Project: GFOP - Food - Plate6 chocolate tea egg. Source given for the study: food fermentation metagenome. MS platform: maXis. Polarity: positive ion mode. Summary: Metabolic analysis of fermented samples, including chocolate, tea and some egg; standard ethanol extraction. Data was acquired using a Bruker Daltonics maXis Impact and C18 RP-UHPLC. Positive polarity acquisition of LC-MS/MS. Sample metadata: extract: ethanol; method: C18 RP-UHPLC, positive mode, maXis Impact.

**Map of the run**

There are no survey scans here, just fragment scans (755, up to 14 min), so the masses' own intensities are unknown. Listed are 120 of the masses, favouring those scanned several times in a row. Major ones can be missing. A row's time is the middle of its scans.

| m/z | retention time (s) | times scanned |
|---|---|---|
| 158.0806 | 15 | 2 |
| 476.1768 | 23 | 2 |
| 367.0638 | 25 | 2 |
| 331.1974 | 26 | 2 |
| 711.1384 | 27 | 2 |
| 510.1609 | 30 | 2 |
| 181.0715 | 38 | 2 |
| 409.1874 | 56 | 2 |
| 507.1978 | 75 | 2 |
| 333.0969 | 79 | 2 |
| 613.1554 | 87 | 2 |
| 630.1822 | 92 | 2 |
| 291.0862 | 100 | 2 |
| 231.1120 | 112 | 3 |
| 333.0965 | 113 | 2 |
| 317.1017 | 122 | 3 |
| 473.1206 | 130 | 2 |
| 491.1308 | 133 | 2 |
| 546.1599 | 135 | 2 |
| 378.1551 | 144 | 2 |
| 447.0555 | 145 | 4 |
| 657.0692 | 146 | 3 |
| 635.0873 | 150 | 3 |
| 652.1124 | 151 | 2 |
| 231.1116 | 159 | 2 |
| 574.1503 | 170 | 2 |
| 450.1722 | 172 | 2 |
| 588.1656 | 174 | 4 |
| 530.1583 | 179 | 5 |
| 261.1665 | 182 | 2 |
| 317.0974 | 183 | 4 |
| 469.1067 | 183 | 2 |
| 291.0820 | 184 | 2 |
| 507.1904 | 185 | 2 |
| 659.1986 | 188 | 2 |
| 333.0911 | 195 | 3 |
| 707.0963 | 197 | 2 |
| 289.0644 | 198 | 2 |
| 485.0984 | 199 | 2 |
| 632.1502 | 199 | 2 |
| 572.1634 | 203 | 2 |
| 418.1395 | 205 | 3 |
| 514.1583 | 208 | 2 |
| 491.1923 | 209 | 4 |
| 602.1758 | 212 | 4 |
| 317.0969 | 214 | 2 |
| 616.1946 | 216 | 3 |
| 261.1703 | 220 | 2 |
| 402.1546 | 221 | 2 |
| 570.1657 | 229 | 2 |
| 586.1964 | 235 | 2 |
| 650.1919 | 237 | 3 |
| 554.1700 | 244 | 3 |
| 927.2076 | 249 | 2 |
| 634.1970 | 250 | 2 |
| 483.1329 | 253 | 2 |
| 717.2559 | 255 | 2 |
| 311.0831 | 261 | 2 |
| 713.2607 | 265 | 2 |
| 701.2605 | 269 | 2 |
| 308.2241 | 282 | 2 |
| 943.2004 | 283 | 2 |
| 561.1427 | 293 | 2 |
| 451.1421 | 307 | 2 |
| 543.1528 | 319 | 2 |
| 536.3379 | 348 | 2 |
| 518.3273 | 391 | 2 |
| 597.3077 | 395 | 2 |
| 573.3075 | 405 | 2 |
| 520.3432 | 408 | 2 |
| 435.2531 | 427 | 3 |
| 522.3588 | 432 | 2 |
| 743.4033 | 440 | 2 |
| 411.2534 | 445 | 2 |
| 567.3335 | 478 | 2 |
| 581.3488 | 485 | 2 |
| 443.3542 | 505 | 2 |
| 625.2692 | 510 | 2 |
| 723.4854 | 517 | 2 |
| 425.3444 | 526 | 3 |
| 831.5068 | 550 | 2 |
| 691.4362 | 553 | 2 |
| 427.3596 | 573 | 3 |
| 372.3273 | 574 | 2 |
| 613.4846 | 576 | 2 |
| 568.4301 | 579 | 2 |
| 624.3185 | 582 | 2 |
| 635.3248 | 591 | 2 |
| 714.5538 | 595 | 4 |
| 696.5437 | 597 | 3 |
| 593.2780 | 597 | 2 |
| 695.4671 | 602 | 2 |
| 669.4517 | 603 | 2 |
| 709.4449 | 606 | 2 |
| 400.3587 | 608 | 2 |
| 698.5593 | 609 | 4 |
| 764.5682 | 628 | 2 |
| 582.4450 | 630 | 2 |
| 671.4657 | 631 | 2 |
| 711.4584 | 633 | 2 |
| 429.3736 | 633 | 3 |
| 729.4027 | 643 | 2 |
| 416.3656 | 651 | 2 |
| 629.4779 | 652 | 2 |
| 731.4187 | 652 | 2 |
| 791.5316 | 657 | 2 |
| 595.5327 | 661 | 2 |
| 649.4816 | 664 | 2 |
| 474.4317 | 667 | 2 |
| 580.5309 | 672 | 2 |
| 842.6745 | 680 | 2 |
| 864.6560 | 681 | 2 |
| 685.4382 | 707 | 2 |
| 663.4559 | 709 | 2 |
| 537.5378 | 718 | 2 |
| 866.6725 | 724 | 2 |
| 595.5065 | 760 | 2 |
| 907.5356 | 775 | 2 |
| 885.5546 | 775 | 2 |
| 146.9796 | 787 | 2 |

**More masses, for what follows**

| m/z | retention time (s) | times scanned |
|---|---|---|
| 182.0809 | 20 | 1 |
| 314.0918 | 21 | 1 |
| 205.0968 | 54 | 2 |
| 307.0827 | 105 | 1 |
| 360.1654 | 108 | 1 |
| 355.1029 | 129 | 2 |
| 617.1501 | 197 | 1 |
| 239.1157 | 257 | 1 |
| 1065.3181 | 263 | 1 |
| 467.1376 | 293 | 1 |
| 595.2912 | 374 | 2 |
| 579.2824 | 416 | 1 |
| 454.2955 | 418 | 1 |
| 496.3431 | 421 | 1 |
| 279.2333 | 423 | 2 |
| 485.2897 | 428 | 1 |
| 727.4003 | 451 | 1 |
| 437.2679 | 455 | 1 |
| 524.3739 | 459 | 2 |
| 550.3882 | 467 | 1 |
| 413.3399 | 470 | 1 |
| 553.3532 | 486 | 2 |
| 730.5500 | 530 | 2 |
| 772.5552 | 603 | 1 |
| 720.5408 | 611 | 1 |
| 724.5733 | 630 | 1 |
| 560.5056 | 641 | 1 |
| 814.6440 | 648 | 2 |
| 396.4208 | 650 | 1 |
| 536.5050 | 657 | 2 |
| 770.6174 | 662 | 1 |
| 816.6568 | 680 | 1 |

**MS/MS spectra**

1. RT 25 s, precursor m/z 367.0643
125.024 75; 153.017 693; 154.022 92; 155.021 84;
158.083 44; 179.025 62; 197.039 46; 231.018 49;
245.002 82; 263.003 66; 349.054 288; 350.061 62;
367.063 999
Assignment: [M+Na]+ of C14H16O10, probably Theogallin, O=C(OC1CC(O)(C(=O)O)CC(O)C1O)c1cc(O)c(O)c(O)c1.
Peaks: m/z 367.063 C14H16NaO10+ (precursor); m/z 349.054 C14H14NaO9+; m/z 245.002 C10H6NaO6+; m/z 125.024 C6H5O3+ (*c1cc(O)c(O)c(O)c1)
Structure candidates for C14H16O10 [M+Na]+, most likely first: Theogallin, O=C(OC1CC(O)(C(=O)O)CC(O)C1O)c1cc(O)c(O)c(O)c1, p=0.71; 4-O-Galloylquinic acid, O=C(OC1C(O)CC(O)(C(=O)O)CC1O)c1cc(O)c(O)c(O)c1, p=0.15; none of these, p=0.14

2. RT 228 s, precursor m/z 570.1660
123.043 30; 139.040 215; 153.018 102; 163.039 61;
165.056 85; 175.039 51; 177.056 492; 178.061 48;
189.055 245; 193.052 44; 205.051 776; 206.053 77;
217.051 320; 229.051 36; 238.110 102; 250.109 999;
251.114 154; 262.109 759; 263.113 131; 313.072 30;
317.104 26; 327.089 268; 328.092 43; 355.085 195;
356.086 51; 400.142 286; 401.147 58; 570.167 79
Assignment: Putatively Purines V-VIII gallate (C28H27NO12, [M+H]+): CCN1C(=O)CCC1c1c(O)cc(O)c2c1OC(c1cc(O)c(O)c(O)c1)C(OC(=O)c1cc(O)c(O)c(O)c1)C2.
Peaks: m/z 400.142 C21H22NO7+; m/z 262.109 C14H16NO4+; m/z 250.109 C13H16NO4+; m/z 217.051 C12H9O4+; m/z 189.055 C11H9O3+; m/z 177.056 C10H9O3+; m/z 175.039 C10H7O3+; m/z 165.056 C9H9O3+; m/z 163.039 C9H7O3+; m/z 153.018 C7H5O4+ (*C(=O)c1cc(O)c(O)c(O)c1); m/z 139.040 C7H7O3+

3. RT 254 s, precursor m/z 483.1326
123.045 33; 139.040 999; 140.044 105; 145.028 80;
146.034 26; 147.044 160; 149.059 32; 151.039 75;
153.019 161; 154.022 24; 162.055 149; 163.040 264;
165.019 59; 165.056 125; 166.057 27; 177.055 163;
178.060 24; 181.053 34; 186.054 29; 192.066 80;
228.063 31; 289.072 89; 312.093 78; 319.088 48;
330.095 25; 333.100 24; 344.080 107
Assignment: Tentatively Epigallocatechin-3-O-ferulate, COc1cc(C=CC(=O)OC2Cc3c(O)cc(O)cc3OC2c2cc(O)c(O)c(O)c2)ccc1O or a related isomer (C25H22O10, [M+H]+). Class: Flavonoids.
Peaks: m/z 289.072 C15H13O6+; m/z 177.055 C10H9O3+; m/z 165.019 C8H5O4+; m/z 163.040 C9H7O3+; m/z 153.019 C7H5O4+; m/z 151.039 C8H7O3+; m/z 147.044 C9H7O2+; m/z 145.028 C9H5O2+; m/z 139.040 C7H7O3+
Structure candidates for C25H22O10 [M+H]+, most likely first: Epigallocatechin-3-O-ferulate, COc1cc(C=CC(=O)OC2Cc3c(O)cc(O)cc3OC2c2cc(O)c(O)c(O)c2)ccc1O, p=0.36; none of these, p=0.64

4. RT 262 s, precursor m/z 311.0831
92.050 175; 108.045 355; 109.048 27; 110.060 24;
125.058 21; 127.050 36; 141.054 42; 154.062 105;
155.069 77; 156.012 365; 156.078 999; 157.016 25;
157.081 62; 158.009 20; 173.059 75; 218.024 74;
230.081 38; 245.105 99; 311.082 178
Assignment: [M+H]+ of C12H14N4O4S, probably Sulfadimethoxine, COc1cc(NS(=O)(=O)c2ccc(N)cc2)nc(OC)n1. Class: Benzene and substituted derivatives.
Peaks: m/z 311.082 C12H15N4O4S+ (precursor); m/z 245.105 C12H13N4O2+; m/z 218.024 C6H8N3O4S+ (*S(=O)(=O)Nc1cc(OC)nc(OC)n1); m/z 156.078 C6H10N3O2+ (*Nc1cc(OC)nc(OC)n1); m/z 156.012 C6H6NO2S+ (*S(=O)(=O)c1ccc(N)cc1); m/z 154.062 C6H8N3O2+ (*Nc1cc(OC)nc(OC)n1); m/z 141.054 C7H9O3+; m/z 108.045 C6H6NO+; m/z 92.050 C6H6N+ (*c1ccc(N)cc1)
Structure candidates for C12H14N4O4S [M+H]+, most likely first: Sulfadimethoxine, COc1cc(NS(=O)(=O)c2ccc(N)cc2)nc(OC)n1, p=0.79; sulphamoprine, COc1cc(OC)nc(NS(=O)(=O)c2ccc(N)cc2)n1, p=0.09; Sulfadoxine, COc1ncnc(NS(=O)(=O)c2ccc(N)cc2)c1OC, p=0.05; none of these, p=0.07

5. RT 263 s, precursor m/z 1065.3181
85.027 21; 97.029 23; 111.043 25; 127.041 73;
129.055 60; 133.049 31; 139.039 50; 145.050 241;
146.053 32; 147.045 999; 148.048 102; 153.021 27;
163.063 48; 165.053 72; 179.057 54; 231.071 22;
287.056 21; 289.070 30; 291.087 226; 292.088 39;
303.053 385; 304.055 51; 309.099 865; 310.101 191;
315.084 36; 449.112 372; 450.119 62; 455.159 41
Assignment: Tentatively CC1OC(Oc2cc(O)c3c(=O)c(OC4OC(COC5OC(C)C(OC(=O)C=Cc6ccc(O)cc6)C(OC6OC(CO)C(O)C(O)C6O)C5O)C(O)C(O)C4O)c(-c4ccc(O)c(O)c4)oc3c2)C(O)C(O)C1O or a related isomer (C48H56O27, [M+H]+). Class: Flavonoids.
Peaks: m/z 309.099 C15H17O7+; m/z 303.053 C8H15O12+; m/z 291.087 C15H15O6+; m/z 179.057 C6H11O6+; m/z 165.053 C9H9O3+; m/z 147.045 C9H7O2+; m/z 145.050 C6H9O4+; m/z 139.039 C7H7O3+; m/z 129.055 C6H9O3+; m/z 127.041 C6H7O3+

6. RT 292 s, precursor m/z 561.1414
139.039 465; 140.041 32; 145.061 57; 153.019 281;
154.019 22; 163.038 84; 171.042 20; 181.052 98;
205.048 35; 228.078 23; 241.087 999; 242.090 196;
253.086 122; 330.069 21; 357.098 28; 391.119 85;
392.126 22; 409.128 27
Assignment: [M+H]+ of C30H24O11; best candidate, uncertain: O=C(OC1Cc2c(O)cc(O)c(C=Cc3ccccc3)c2OC1c1cc(O)c(O)c(O)c1)c1cc(O)c(O)c(O)c1. Class: Flavonoids.
Peaks: m/z 391.119 C23H19O6+; m/z 253.086 C16H13O3+; m/z 241.087 C15H13O3+; m/z 163.038 C9H7O3+; m/z 153.019 C7H5O4+; m/z 139.039 C7H7O3+
Structure candidates for C30H24O11 [M+H]+, most likely first: O=C(OC1Cc2c(O)cc(O)c(C=Cc3ccccc3)c2OC1c1cc(O)c(O)c(O)c1)c1cc(O)c(O)c(O)c1, p=0.62; none of these, p=0.38

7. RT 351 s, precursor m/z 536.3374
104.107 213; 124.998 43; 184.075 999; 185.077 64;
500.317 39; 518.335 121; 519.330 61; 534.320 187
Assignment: Tentatively the lipid LPC 18:2;O (C26H50NO8P, [M+H]+).
Peaks: m/z 124.998 C2H6O4P+; m/z 104.107 C5H14NO+

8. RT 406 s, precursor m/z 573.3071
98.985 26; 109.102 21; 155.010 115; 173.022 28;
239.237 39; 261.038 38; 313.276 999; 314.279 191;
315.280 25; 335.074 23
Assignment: Probably LPI 16:0, C25H49O12P, as [M+H]+.
Peaks: m/z 313.276 C19H37O3+; m/z 155.010 C3H8O5P+

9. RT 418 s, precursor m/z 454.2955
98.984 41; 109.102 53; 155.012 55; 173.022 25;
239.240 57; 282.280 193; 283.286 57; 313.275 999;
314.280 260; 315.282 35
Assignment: LPE 16:0, C21H44NO7P, [M+H]+; lysophosphatidylethanolamine by its class-specific fragments.
Peaks: m/z 313.275 C19H37O3+; m/z 282.280 C18H36NO+; m/z 109.102 C8H13+; m/z 98.984 H4O4P+

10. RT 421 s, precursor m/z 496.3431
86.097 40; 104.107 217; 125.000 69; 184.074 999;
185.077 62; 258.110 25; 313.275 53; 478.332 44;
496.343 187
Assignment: Level 3: LPC 16:0 | C24H50NO7P | [M+H]+.
Peaks: m/z 496.343 C24H51NO7P+ (precursor); m/z 478.332 C24H49NO6P+; m/z 313.275 C19H37O3+; m/z 125.000 C2H6O4P+; m/z 104.107 C5H14NO+; m/z 86.097 C5H12N+

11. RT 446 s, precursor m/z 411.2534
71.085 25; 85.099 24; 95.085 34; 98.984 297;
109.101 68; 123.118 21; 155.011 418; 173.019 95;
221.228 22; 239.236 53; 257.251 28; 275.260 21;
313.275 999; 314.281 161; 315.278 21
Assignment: Probably LPA 16:0, C19H39O7P, as [M+H]+.
Peaks: m/z 313.275 C19H37O3+; m/z 239.236 C16H31O+; m/z 173.019 C3H10O6P+; m/z 109.101 C8H13+; m/z 98.984 H4O4P+

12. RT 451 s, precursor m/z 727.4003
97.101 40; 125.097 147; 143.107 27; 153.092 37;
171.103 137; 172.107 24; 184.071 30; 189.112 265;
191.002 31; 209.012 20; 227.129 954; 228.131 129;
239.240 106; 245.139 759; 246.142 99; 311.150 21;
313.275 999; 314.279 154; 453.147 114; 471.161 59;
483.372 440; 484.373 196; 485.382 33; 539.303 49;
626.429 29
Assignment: Tentatively the lipid SQDG 25:1;O2 (C34H62O14S, [M+H]+).
Peaks: m/z 539.303 C25H47O12+; m/z 483.372 C28H51O6+; m/z 453.147 C18H29O11S+; m/z 313.275 C19H37O3+; m/z 245.139 C12H21O5+; m/z 227.129 C12H19O4+; m/z 189.112 C9H17O4+; m/z 171.103 C9H15O3+; m/z 125.097 C8H13O+; m/z 97.101 C7H13+

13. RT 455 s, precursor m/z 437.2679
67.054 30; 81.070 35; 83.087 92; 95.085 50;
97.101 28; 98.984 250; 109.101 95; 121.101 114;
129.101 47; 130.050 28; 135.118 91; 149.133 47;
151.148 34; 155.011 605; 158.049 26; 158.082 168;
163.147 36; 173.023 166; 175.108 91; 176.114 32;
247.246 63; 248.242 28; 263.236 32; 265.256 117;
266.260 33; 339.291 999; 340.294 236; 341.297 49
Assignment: [M+H]+ of C21H41O7P. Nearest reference: LPA 18:1; the fit is partial. Double-bond position and branching are not determined. Class: lysophosphatidic acid.
Peaks: m/z 339.291 C21H39O3+; m/z 163.147 C12H19+; m/z 155.011 C3H8O5P+; m/z 151.148 C11H19+; m/z 149.133 C11H17+; m/z 135.118 C10H15+; m/z 121.101 C9H13+; m/z 109.101 C8H13+; m/z 98.984 H4O4P+; m/z 97.101 C7H13+; m/z 95.085 C7H11+; m/z 83.087 C6H11+; m/z 81.070 C6H9+

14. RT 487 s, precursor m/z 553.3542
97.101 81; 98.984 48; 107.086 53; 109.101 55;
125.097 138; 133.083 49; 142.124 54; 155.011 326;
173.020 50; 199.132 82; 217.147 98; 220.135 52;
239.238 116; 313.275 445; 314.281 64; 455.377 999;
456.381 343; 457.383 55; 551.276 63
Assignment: Tentatively the lipid PA 24:0;O (C27H53O9P, [M+H]+).
Peaks: m/z 455.377 C27H51O5+; m/z 313.275 C19H37O3+; m/z 239.238 C16H31O+; m/z 199.132 C11H19O3+; m/z 173.020 C3H10O6P+; m/z 125.097 C8H13O+; m/z 109.101 C8H13+; m/z 107.086 C8H11+; m/z 98.984 H4O4P+; m/z 97.101 C7H13+

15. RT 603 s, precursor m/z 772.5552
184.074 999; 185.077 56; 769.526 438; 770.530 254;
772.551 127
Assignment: Probably PC 34:3;O, C42H78NO9P, as [M+H]+.

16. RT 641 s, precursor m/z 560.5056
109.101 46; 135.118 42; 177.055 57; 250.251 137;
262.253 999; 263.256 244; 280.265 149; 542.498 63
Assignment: Tentatively the lipid Cer 36:4;O2 (C36H65NO3, [M+H]+).
Peaks: m/z 542.498 C36H64NO2+; m/z 280.265 C18H34NO+; m/z 262.253 C18H32N+; m/z 250.251 C17H32N+; m/z 177.055 C10H9O3+; m/z 135.118 C10H15+; m/z 109.101 C8H13+

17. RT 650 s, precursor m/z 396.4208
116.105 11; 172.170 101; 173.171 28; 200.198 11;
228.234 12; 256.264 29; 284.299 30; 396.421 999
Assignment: Tentatively N-octyloctadecanamide, CCCCCCCCCCCCCCCCCC(=O)NCCCCCCCC or a related isomer (C26H53NO, [M+H]+). Class: Fatty Acyls.
Peaks: m/z 396.421 C26H54NO+ (precursor); m/z 256.264 C16H34NO+; m/z 228.234 C14H30NO+; m/z 200.198 C12H26NO+; m/z 172.170 C10H22NO+; m/z 116.105 C6H14NO+
Structure candidates for C26H53NO [M+H]+, most likely first: N-octyloctadecanamide, CCCCCCCCCCCCCCCCCC(=O)NCCCCCCCC, p=0.13; N-hexadecyldecanamide, CCCCCCCCCCCCCCCCNC(=O)CCCCCCCCC, p=0.12; 16-methyl-N-octylheptadecanamide, CCCCCCCCNC(=O)CCCCCCCCCCCCCCC(C)C, p=0.07; N,N-dioctyldecanamide, CCCCCCCCCC(=O)N(CCCCCCCC)CCCCCCCC, p=0.04; none of these, p=0.64

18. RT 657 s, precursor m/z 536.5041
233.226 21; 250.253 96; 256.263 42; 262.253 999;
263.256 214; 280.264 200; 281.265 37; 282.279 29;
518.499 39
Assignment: Tentatively the lipid Cer 34:2;O2 (C34H65NO3, [M+H]+).
Peaks: m/z 280.264 C18H34NO+; m/z 262.253 C18H32N+; m/z 256.263 C16H34NO+; m/z 250.253 C17H32N+

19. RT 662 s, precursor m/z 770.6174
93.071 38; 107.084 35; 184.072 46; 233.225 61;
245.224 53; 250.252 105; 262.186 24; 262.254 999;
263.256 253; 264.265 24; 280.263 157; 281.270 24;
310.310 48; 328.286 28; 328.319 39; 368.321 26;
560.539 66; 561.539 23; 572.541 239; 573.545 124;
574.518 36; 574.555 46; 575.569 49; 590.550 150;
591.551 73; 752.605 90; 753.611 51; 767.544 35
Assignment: [M+H]+ of HexCer 38:2;O3, C44H83NO9.
Peaks: m/z 752.605 C44H82NO8+; m/z 590.550 C38H72NO3+; m/z 575.569 C39H75O2+; m/z 574.555 C38H72NO2+; m/z 572.541 C38H70NO2+; m/z 560.539 C37H70NO2+; m/z 310.310 C20H40NO+; m/z 280.263 C18H34NO+; m/z 262.254 C18H32N+; m/z 250.252 C17H32N+; m/z 245.224 C18H29+; m/z 233.225 C17H29+

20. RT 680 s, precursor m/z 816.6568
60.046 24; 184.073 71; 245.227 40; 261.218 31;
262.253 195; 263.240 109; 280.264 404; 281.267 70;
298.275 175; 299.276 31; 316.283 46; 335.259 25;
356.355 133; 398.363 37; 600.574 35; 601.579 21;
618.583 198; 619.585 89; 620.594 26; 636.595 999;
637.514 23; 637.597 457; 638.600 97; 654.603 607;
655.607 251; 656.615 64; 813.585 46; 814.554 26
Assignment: Tentatively the lipid HexCer 40:1;O4 (C46H89NO10, [M+H]+).
Peaks: m/z 656.615 C40H82NO5+; m/z 654.603 C40H80NO5+; m/z 636.595 C40H78NO4+; m/z 618.583 C40H76NO3+; m/z 356.355 C22H46NO2+; m/z 316.283 C18H38NO3+; m/z 298.275 C18H36NO2+; m/z 280.264 C18H34NO+; m/z 262.253 C18H32N+; m/z 245.227 C18H29+

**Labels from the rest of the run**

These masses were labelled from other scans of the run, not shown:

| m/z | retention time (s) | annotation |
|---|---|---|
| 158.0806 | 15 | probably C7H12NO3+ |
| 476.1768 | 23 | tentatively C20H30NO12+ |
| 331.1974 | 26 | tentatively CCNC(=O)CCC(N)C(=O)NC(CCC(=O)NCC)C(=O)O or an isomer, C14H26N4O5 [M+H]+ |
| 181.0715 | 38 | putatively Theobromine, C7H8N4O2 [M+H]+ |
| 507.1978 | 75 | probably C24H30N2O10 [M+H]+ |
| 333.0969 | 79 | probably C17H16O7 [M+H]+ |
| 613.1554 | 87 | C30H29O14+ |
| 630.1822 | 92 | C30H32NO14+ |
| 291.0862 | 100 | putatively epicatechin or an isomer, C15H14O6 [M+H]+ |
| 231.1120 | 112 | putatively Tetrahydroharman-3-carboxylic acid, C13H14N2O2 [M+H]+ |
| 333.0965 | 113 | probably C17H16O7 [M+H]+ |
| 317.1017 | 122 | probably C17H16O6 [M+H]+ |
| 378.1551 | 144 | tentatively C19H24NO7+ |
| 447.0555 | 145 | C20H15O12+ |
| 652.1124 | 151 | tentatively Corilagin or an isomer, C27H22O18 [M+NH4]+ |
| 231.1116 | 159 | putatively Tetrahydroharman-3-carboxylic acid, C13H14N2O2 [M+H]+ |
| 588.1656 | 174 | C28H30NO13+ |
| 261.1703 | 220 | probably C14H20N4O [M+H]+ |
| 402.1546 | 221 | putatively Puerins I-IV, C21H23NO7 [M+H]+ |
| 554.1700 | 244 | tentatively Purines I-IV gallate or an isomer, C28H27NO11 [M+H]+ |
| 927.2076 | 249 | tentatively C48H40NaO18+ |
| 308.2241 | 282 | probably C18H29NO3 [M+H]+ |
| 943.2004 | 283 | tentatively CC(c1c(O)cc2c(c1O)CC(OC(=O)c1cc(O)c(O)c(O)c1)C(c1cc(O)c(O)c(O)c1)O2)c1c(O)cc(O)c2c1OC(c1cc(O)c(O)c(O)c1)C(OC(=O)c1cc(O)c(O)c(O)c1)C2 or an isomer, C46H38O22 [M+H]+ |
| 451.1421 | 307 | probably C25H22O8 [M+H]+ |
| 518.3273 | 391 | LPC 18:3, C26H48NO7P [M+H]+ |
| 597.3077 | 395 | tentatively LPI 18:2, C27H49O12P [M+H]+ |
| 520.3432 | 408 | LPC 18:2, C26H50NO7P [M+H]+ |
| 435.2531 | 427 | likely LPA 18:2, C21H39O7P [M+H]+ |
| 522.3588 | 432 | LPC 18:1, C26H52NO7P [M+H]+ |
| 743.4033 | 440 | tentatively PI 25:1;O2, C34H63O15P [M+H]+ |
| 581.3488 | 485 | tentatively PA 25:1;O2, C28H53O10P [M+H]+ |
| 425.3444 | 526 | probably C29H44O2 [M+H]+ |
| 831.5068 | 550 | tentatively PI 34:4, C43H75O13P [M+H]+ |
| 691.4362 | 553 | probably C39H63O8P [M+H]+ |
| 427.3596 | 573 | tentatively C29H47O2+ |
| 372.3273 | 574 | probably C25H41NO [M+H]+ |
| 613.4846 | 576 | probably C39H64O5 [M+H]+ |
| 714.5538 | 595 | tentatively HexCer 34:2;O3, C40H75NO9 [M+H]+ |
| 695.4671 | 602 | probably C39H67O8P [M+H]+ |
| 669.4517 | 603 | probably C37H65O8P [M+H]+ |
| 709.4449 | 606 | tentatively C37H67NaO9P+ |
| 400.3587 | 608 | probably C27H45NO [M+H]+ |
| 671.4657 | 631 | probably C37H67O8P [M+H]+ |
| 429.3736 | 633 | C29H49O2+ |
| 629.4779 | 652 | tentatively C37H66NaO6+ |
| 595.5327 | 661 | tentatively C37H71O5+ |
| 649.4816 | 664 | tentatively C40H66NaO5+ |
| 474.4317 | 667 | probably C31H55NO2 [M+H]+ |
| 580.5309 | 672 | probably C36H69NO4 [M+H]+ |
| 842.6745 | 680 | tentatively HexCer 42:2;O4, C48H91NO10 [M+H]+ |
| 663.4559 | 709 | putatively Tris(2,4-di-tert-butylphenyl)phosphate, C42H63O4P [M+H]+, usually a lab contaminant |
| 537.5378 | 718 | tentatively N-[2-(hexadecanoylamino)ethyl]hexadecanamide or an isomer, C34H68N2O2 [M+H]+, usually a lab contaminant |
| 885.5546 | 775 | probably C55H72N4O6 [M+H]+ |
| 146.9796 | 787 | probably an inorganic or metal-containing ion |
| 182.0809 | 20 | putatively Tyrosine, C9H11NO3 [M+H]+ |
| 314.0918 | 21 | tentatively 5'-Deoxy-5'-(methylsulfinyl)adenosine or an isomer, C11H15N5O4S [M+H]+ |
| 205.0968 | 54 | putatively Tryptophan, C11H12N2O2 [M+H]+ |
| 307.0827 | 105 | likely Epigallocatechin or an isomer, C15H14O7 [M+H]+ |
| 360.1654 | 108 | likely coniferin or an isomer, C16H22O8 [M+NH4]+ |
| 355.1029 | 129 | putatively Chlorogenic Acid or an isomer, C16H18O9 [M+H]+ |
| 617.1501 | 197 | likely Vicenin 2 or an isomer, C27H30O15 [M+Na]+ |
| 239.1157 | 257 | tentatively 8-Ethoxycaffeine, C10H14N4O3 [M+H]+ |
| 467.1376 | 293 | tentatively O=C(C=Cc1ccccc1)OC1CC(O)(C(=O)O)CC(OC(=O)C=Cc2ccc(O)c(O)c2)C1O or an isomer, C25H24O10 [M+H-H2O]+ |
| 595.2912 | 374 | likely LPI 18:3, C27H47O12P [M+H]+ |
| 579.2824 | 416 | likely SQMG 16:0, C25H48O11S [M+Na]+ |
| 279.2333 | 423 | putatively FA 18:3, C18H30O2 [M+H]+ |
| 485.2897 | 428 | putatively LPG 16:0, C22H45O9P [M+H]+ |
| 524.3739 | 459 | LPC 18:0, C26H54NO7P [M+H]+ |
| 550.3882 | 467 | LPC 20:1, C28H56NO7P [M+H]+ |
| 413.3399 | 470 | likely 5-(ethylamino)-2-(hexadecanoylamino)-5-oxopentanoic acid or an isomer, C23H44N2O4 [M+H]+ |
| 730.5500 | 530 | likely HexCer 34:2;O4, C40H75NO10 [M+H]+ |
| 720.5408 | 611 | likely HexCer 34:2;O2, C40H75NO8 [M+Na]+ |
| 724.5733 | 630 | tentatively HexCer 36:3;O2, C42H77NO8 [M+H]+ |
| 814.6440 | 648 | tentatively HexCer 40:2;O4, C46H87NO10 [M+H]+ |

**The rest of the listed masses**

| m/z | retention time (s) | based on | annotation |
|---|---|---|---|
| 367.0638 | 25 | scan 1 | likely Theogallin, C14H16O10 [M+Na]+ |
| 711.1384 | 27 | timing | probably [2M+Na]+ of the molecule that gives 367.0638 (likely Theogallin) |
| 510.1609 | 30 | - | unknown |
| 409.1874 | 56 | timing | probably [2M+H]+ of the molecule that gives 205.0968 (putatively Tryptophan) |
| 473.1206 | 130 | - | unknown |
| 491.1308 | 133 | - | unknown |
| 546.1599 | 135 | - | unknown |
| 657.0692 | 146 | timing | probably [M+Na]+ of the molecule that gives 652.1124 (tentatively Corilagin or an isomer) |
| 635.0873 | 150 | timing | probably [M+H]+ of the molecule that gives 652.1124 (tentatively Corilagin or an isomer) |
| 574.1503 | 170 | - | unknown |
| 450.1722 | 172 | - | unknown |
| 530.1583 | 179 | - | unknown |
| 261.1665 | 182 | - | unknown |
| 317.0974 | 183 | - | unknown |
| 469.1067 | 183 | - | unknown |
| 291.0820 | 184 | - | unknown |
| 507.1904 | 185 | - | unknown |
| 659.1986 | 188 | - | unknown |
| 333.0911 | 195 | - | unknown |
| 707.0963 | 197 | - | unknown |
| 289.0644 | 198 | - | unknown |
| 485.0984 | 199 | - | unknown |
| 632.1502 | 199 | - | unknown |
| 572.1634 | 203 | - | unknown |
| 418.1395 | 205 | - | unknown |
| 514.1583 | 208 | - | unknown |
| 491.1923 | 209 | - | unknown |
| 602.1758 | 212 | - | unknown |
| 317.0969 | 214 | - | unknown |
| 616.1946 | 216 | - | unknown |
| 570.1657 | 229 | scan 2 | putatively Purines V-VIII gallate, C28H27NO12 [M+H]+ |
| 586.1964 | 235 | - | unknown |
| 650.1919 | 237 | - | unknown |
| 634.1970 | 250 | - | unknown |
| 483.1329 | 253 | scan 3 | tentatively Epigallocatechin-3-O-ferulate or an isomer, C25H22O10 [M+H]+ |
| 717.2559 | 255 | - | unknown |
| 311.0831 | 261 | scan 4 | likely Sulfadimethoxine, C12H14N4O4S [M+H]+, often an added standard |
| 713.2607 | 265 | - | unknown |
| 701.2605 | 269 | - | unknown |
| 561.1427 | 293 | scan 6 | tentatively O=C(OC1Cc2c(O)cc(O)c(C=Cc3ccccc3)c2OC1c1cc(O)c(O)c(O)c1)c1cc(O)c(O)c(O)c1, C30H24O11 [M+H]+ |
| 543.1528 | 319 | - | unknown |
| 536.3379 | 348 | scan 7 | tentatively LPC 18:2;O, C26H50NO8P [M+H]+ |
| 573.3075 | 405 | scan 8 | likely LPI 16:0, C25H49O12P [M+H]+ |
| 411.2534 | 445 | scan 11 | likely LPA 16:0, C19H39O7P [M+H]+ |
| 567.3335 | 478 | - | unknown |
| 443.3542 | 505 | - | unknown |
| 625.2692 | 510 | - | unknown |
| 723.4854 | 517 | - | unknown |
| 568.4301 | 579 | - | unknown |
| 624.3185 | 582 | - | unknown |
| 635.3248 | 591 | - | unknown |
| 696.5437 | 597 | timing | probably [M+H-H2O]+ of the molecule that gives 714.5538 (tentatively HexCer 34:2;O3) |
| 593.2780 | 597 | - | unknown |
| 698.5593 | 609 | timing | probably [M+H]+ of the molecule that gives 720.5408 (likely HexCer 34:2;O2) |
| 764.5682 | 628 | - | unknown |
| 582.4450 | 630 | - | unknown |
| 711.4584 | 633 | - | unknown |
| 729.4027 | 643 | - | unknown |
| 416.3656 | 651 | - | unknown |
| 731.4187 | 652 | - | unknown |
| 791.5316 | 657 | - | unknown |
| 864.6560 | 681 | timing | probably [M+Na]+ of the molecule that gives 842.6745 (tentatively HexCer 42:2;O4) |
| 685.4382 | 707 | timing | probably [M+Na]+ of the molecule that gives 663.4559 (putatively Tris(2,4-di-tert-butylphenyl)phosphate), usually a lab contaminant |
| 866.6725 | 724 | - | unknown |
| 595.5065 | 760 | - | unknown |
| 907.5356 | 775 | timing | probably [M+Na]+ of the molecule that gives 885.5546 (C55H72N4O6) |
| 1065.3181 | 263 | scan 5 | tentatively CC1OC(Oc2cc(O)c3c(=O)c(OC4OC(COC5OC(C)C(OC(=O)C=Cc6ccc(O)cc6)C(OC6OC(CO)C(O)C(O)C6O)C5O)C(O)C(O)C4O)c(-c4ccc(O)c(O)c4)oc3c2)C(O)C(O)C1O or an isomer, C48H56O27 [M+H]+ |
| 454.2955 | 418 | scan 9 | LPE 16:0, C21H44NO7P [M+H]+ |
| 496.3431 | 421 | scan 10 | LPC 16:0, C24H50NO7P [M+H]+ |
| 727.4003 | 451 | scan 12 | tentatively SQDG 25:1;O2, C34H62O14S [M+H]+ |
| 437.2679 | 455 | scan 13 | tentatively LPA 18:1 or an isomer, C21H41O7P [M+H]+ |
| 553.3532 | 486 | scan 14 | tentatively PA 24:0;O, C27H53O9P [M+H]+ |
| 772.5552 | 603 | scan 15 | likely PC 34:3;O, C42H78NO9P [M+H]+ |
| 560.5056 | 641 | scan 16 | tentatively Cer 36:4;O2, C36H65NO3 [M+H]+ |
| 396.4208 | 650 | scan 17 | tentatively N-octyloctadecanamide or an isomer, C26H53NO [M+H]+, usually a lab contaminant |
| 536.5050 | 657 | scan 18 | tentatively Cer 34:2;O2, C34H65NO3 [M+H]+ |
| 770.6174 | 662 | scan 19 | HexCer 38:2;O3, C44H83NO9 [M+H]+ |
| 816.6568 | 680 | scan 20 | tentatively HexCer 40:1;O4, C46H89NO10 [M+H]+ |

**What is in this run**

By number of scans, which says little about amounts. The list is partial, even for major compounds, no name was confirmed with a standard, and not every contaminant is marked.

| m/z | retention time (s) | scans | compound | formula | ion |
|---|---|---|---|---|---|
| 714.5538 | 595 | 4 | tentatively HexCer 34:2;O3 | C40H75NO9 | [M+H]+ |
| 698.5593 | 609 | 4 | likely HexCer 34:2;O2 | C40H75NO8 | probably [M+H]+ |
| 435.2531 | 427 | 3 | likely LPA 18:2 | C21H39O7P | [M+H]+ |
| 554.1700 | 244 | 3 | tentatively Purines I-IV gallate or an isomer | C28H27NO11 | [M+H]+ |
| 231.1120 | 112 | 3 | putatively Tetrahydroharman-3-carboxylic acid | C13H14N2O2 | [M+H]+ |
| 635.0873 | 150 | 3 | tentatively Corilagin or an isomer | C27H22O18 | probably [M+H]+ |
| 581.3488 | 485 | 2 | tentatively PA 25:1;O2 | C28H53O10P | [M+H]+ |
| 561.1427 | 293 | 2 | tentatively O=C(OC1Cc2c(O)cc(O)c(C=Cc3ccccc3)c2OC1c1cc(O)c(O)c(O)c1)c1cc(O)c(O)c(O)c1 | C30H24O11 | [M+H]+ |
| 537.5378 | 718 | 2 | tentatively N-[2-(hexadecanoylamino)ethyl]hexadecanamide or an isomer, usually a lab contaminant | C34H68N2O2 | [M+H]+ |
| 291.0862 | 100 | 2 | putatively epicatechin or an isomer | C15H14O6 | [M+H]+ |
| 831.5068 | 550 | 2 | tentatively PI 34:4 | C43H75O13P | [M+H]+ |
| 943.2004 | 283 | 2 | tentatively CC(c1c(O)cc2c(c1O)CC(OC(=O)c1cc(O)c(O)c(O)c1)C(c1cc(O)c(O)c(O)c1)O2)c1c(O)cc(O)c2c1OC(c1cc(O)c(O)c(O)c1)C(OC(=O)c1cc(O)c(O)c(O)c1)C2 or an isomer | C46H38O22 | [M+H]+ |
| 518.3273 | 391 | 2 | LPC 18:3 | C26H48NO7P | [M+H]+ |
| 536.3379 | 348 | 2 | tentatively LPC 18:2;O | C26H50NO8P | [M+H]+ |
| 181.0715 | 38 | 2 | putatively Theobromine | C7H8N4O2 | [M+H]+ |
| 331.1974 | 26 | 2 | tentatively CCNC(=O)CCC(N)C(=O)NC(CCC(=O)NCC)C(=O)O or an isomer | C14H26N4O5 | [M+H]+ |
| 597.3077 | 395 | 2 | tentatively LPI 18:2 | C27H49O12P | [M+H]+ |
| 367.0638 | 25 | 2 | likely Theogallin | C14H16O10 | [M+Na]+ |
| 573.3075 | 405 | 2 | likely LPI 16:0 | C25H49O12P | [M+H]+ |
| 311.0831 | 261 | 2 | likely Sulfadimethoxine, often an added standard | C12H14N4O4S | [M+H]+ |
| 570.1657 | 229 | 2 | putatively Purines V-VIII gallate | C28H27NO12 | [M+H]+ |
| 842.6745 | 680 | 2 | tentatively HexCer 42:2;O4 | C48H91NO10 | [M+H]+ |
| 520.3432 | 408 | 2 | LPC 18:2 | C26H50NO7P | [M+H]+ |
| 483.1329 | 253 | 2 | tentatively Epigallocatechin-3-O-ferulate or an isomer | C25H22O10 | [M+H]+ |
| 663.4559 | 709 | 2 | putatively Tris(2,4-di-tert-butylphenyl)phosphate, usually a lab contaminant | C42H63O4P | [M+H]+ |
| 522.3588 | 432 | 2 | LPC 18:1 | C26H52NO7P | [M+H]+ |
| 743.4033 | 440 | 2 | tentatively PI 25:1;O2 | C34H63O15P | [M+H]+ |
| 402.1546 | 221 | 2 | putatively Puerins I-IV | C21H23NO7 | [M+H]+ |
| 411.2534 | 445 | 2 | likely LPA 16:0 | C19H39O7P | [M+H]+ |
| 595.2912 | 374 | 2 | likely LPI 18:3 | C27H47O12P | [M+H]+ |
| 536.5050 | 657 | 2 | tentatively Cer 34:2;O2 | C34H65NO3 | [M+H]+ |
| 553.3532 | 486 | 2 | tentatively PA 24:0;O | C27H53O9P | [M+H]+ |
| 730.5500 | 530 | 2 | likely HexCer 34:2;O4 | C40H75NO10 | [M+H]+ |
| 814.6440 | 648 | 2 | tentatively HexCer 40:2;O4 | C46H87NO10 | [M+H]+ |
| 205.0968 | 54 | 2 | putatively Tryptophan | C11H12N2O2 | [M+H]+ |
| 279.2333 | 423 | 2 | putatively FA 18:3 | C18H30O2 | [M+H]+ |
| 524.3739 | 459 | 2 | LPC 18:0 | C26H54NO7P | [M+H]+ |
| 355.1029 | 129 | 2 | putatively Chlorogenic Acid or an isomer | C16H18O9 | [M+H]+ |
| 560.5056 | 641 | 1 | tentatively Cer 36:4;O2 | C36H65NO3 | [M+H]+ |
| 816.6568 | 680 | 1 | tentatively HexCer 40:1;O4 | C46H89NO10 | [M+H]+ |
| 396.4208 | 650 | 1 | tentatively N-octyloctadecanamide or an isomer, usually a lab contaminant | C26H53NO | [M+H]+ |
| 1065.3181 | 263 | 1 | tentatively CC1OC(Oc2cc(O)c3c(=O)c(OC4OC(COC5OC(C)C(OC(=O)C=Cc6ccc(O)cc6)C(OC6OC(CO)C(O)C(O)C6O)C5O)C(O)C(O)C4O)c(-c4ccc(O)c(O)c4)oc3c2)C(O)C(O)C1O or an isomer | C48H56O27 | [M+H]+ |
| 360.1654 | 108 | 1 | likely coniferin or an isomer | C16H22O8 | [M+NH4]+ |
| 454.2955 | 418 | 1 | LPE 16:0 | C21H44NO7P | [M+H]+ |
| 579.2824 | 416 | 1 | likely SQMG 16:0 | C25H48O11S | [M+Na]+ |
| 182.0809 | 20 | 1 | putatively Tyrosine | C9H11NO3 | [M+H]+ |
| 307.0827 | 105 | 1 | likely Epigallocatechin or an isomer | C15H14O7 | [M+H]+ |
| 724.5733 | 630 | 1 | tentatively HexCer 36:3;O2 | C42H77NO8 | [M+H]+ |
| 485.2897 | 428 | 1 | putatively LPG 16:0 | C22H45O9P | [M+H]+ |
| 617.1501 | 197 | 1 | likely Vicenin 2 or an isomer | C27H30O15 | [M+Na]+ |
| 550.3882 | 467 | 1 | LPC 20:1 | C28H56NO7P | [M+H]+ |
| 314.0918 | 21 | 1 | tentatively 5'-Deoxy-5'-(methylsulfinyl)adenosine or an isomer | C11H15N5O4S | [M+H]+ |
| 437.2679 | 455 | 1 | tentatively LPA 18:1 or an isomer | C21H41O7P | [M+H]+ |
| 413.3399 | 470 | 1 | likely 5-(ethylamino)-2-(hexadecanoylamino)-5-oxopentanoic acid or an isomer | C23H44N2O4 | [M+H]+ |
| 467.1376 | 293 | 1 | tentatively O=C(C=Cc1ccccc1)OC1CC(O)(C(=O)O)CC(OC(=O)C=Cc2ccc(O)c(O)c2)C1O or an isomer | C25H24O10 | [M+H-H2O]+ |
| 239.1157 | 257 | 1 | tentatively 8-Ethoxycaffeine | C10H14N4O3 | [M+H]+ |
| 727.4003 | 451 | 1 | tentatively SQDG 25:1;O2 | C34H62O14S | [M+H]+ |
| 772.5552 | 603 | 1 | likely PC 34:3;O | C42H78NO9P | [M+H]+ |
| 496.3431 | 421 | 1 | LPC 16:0 | C24H50NO7P | [M+H]+ |
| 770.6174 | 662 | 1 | HexCer 38:2;O3 | C44H83NO9 | [M+H]+ |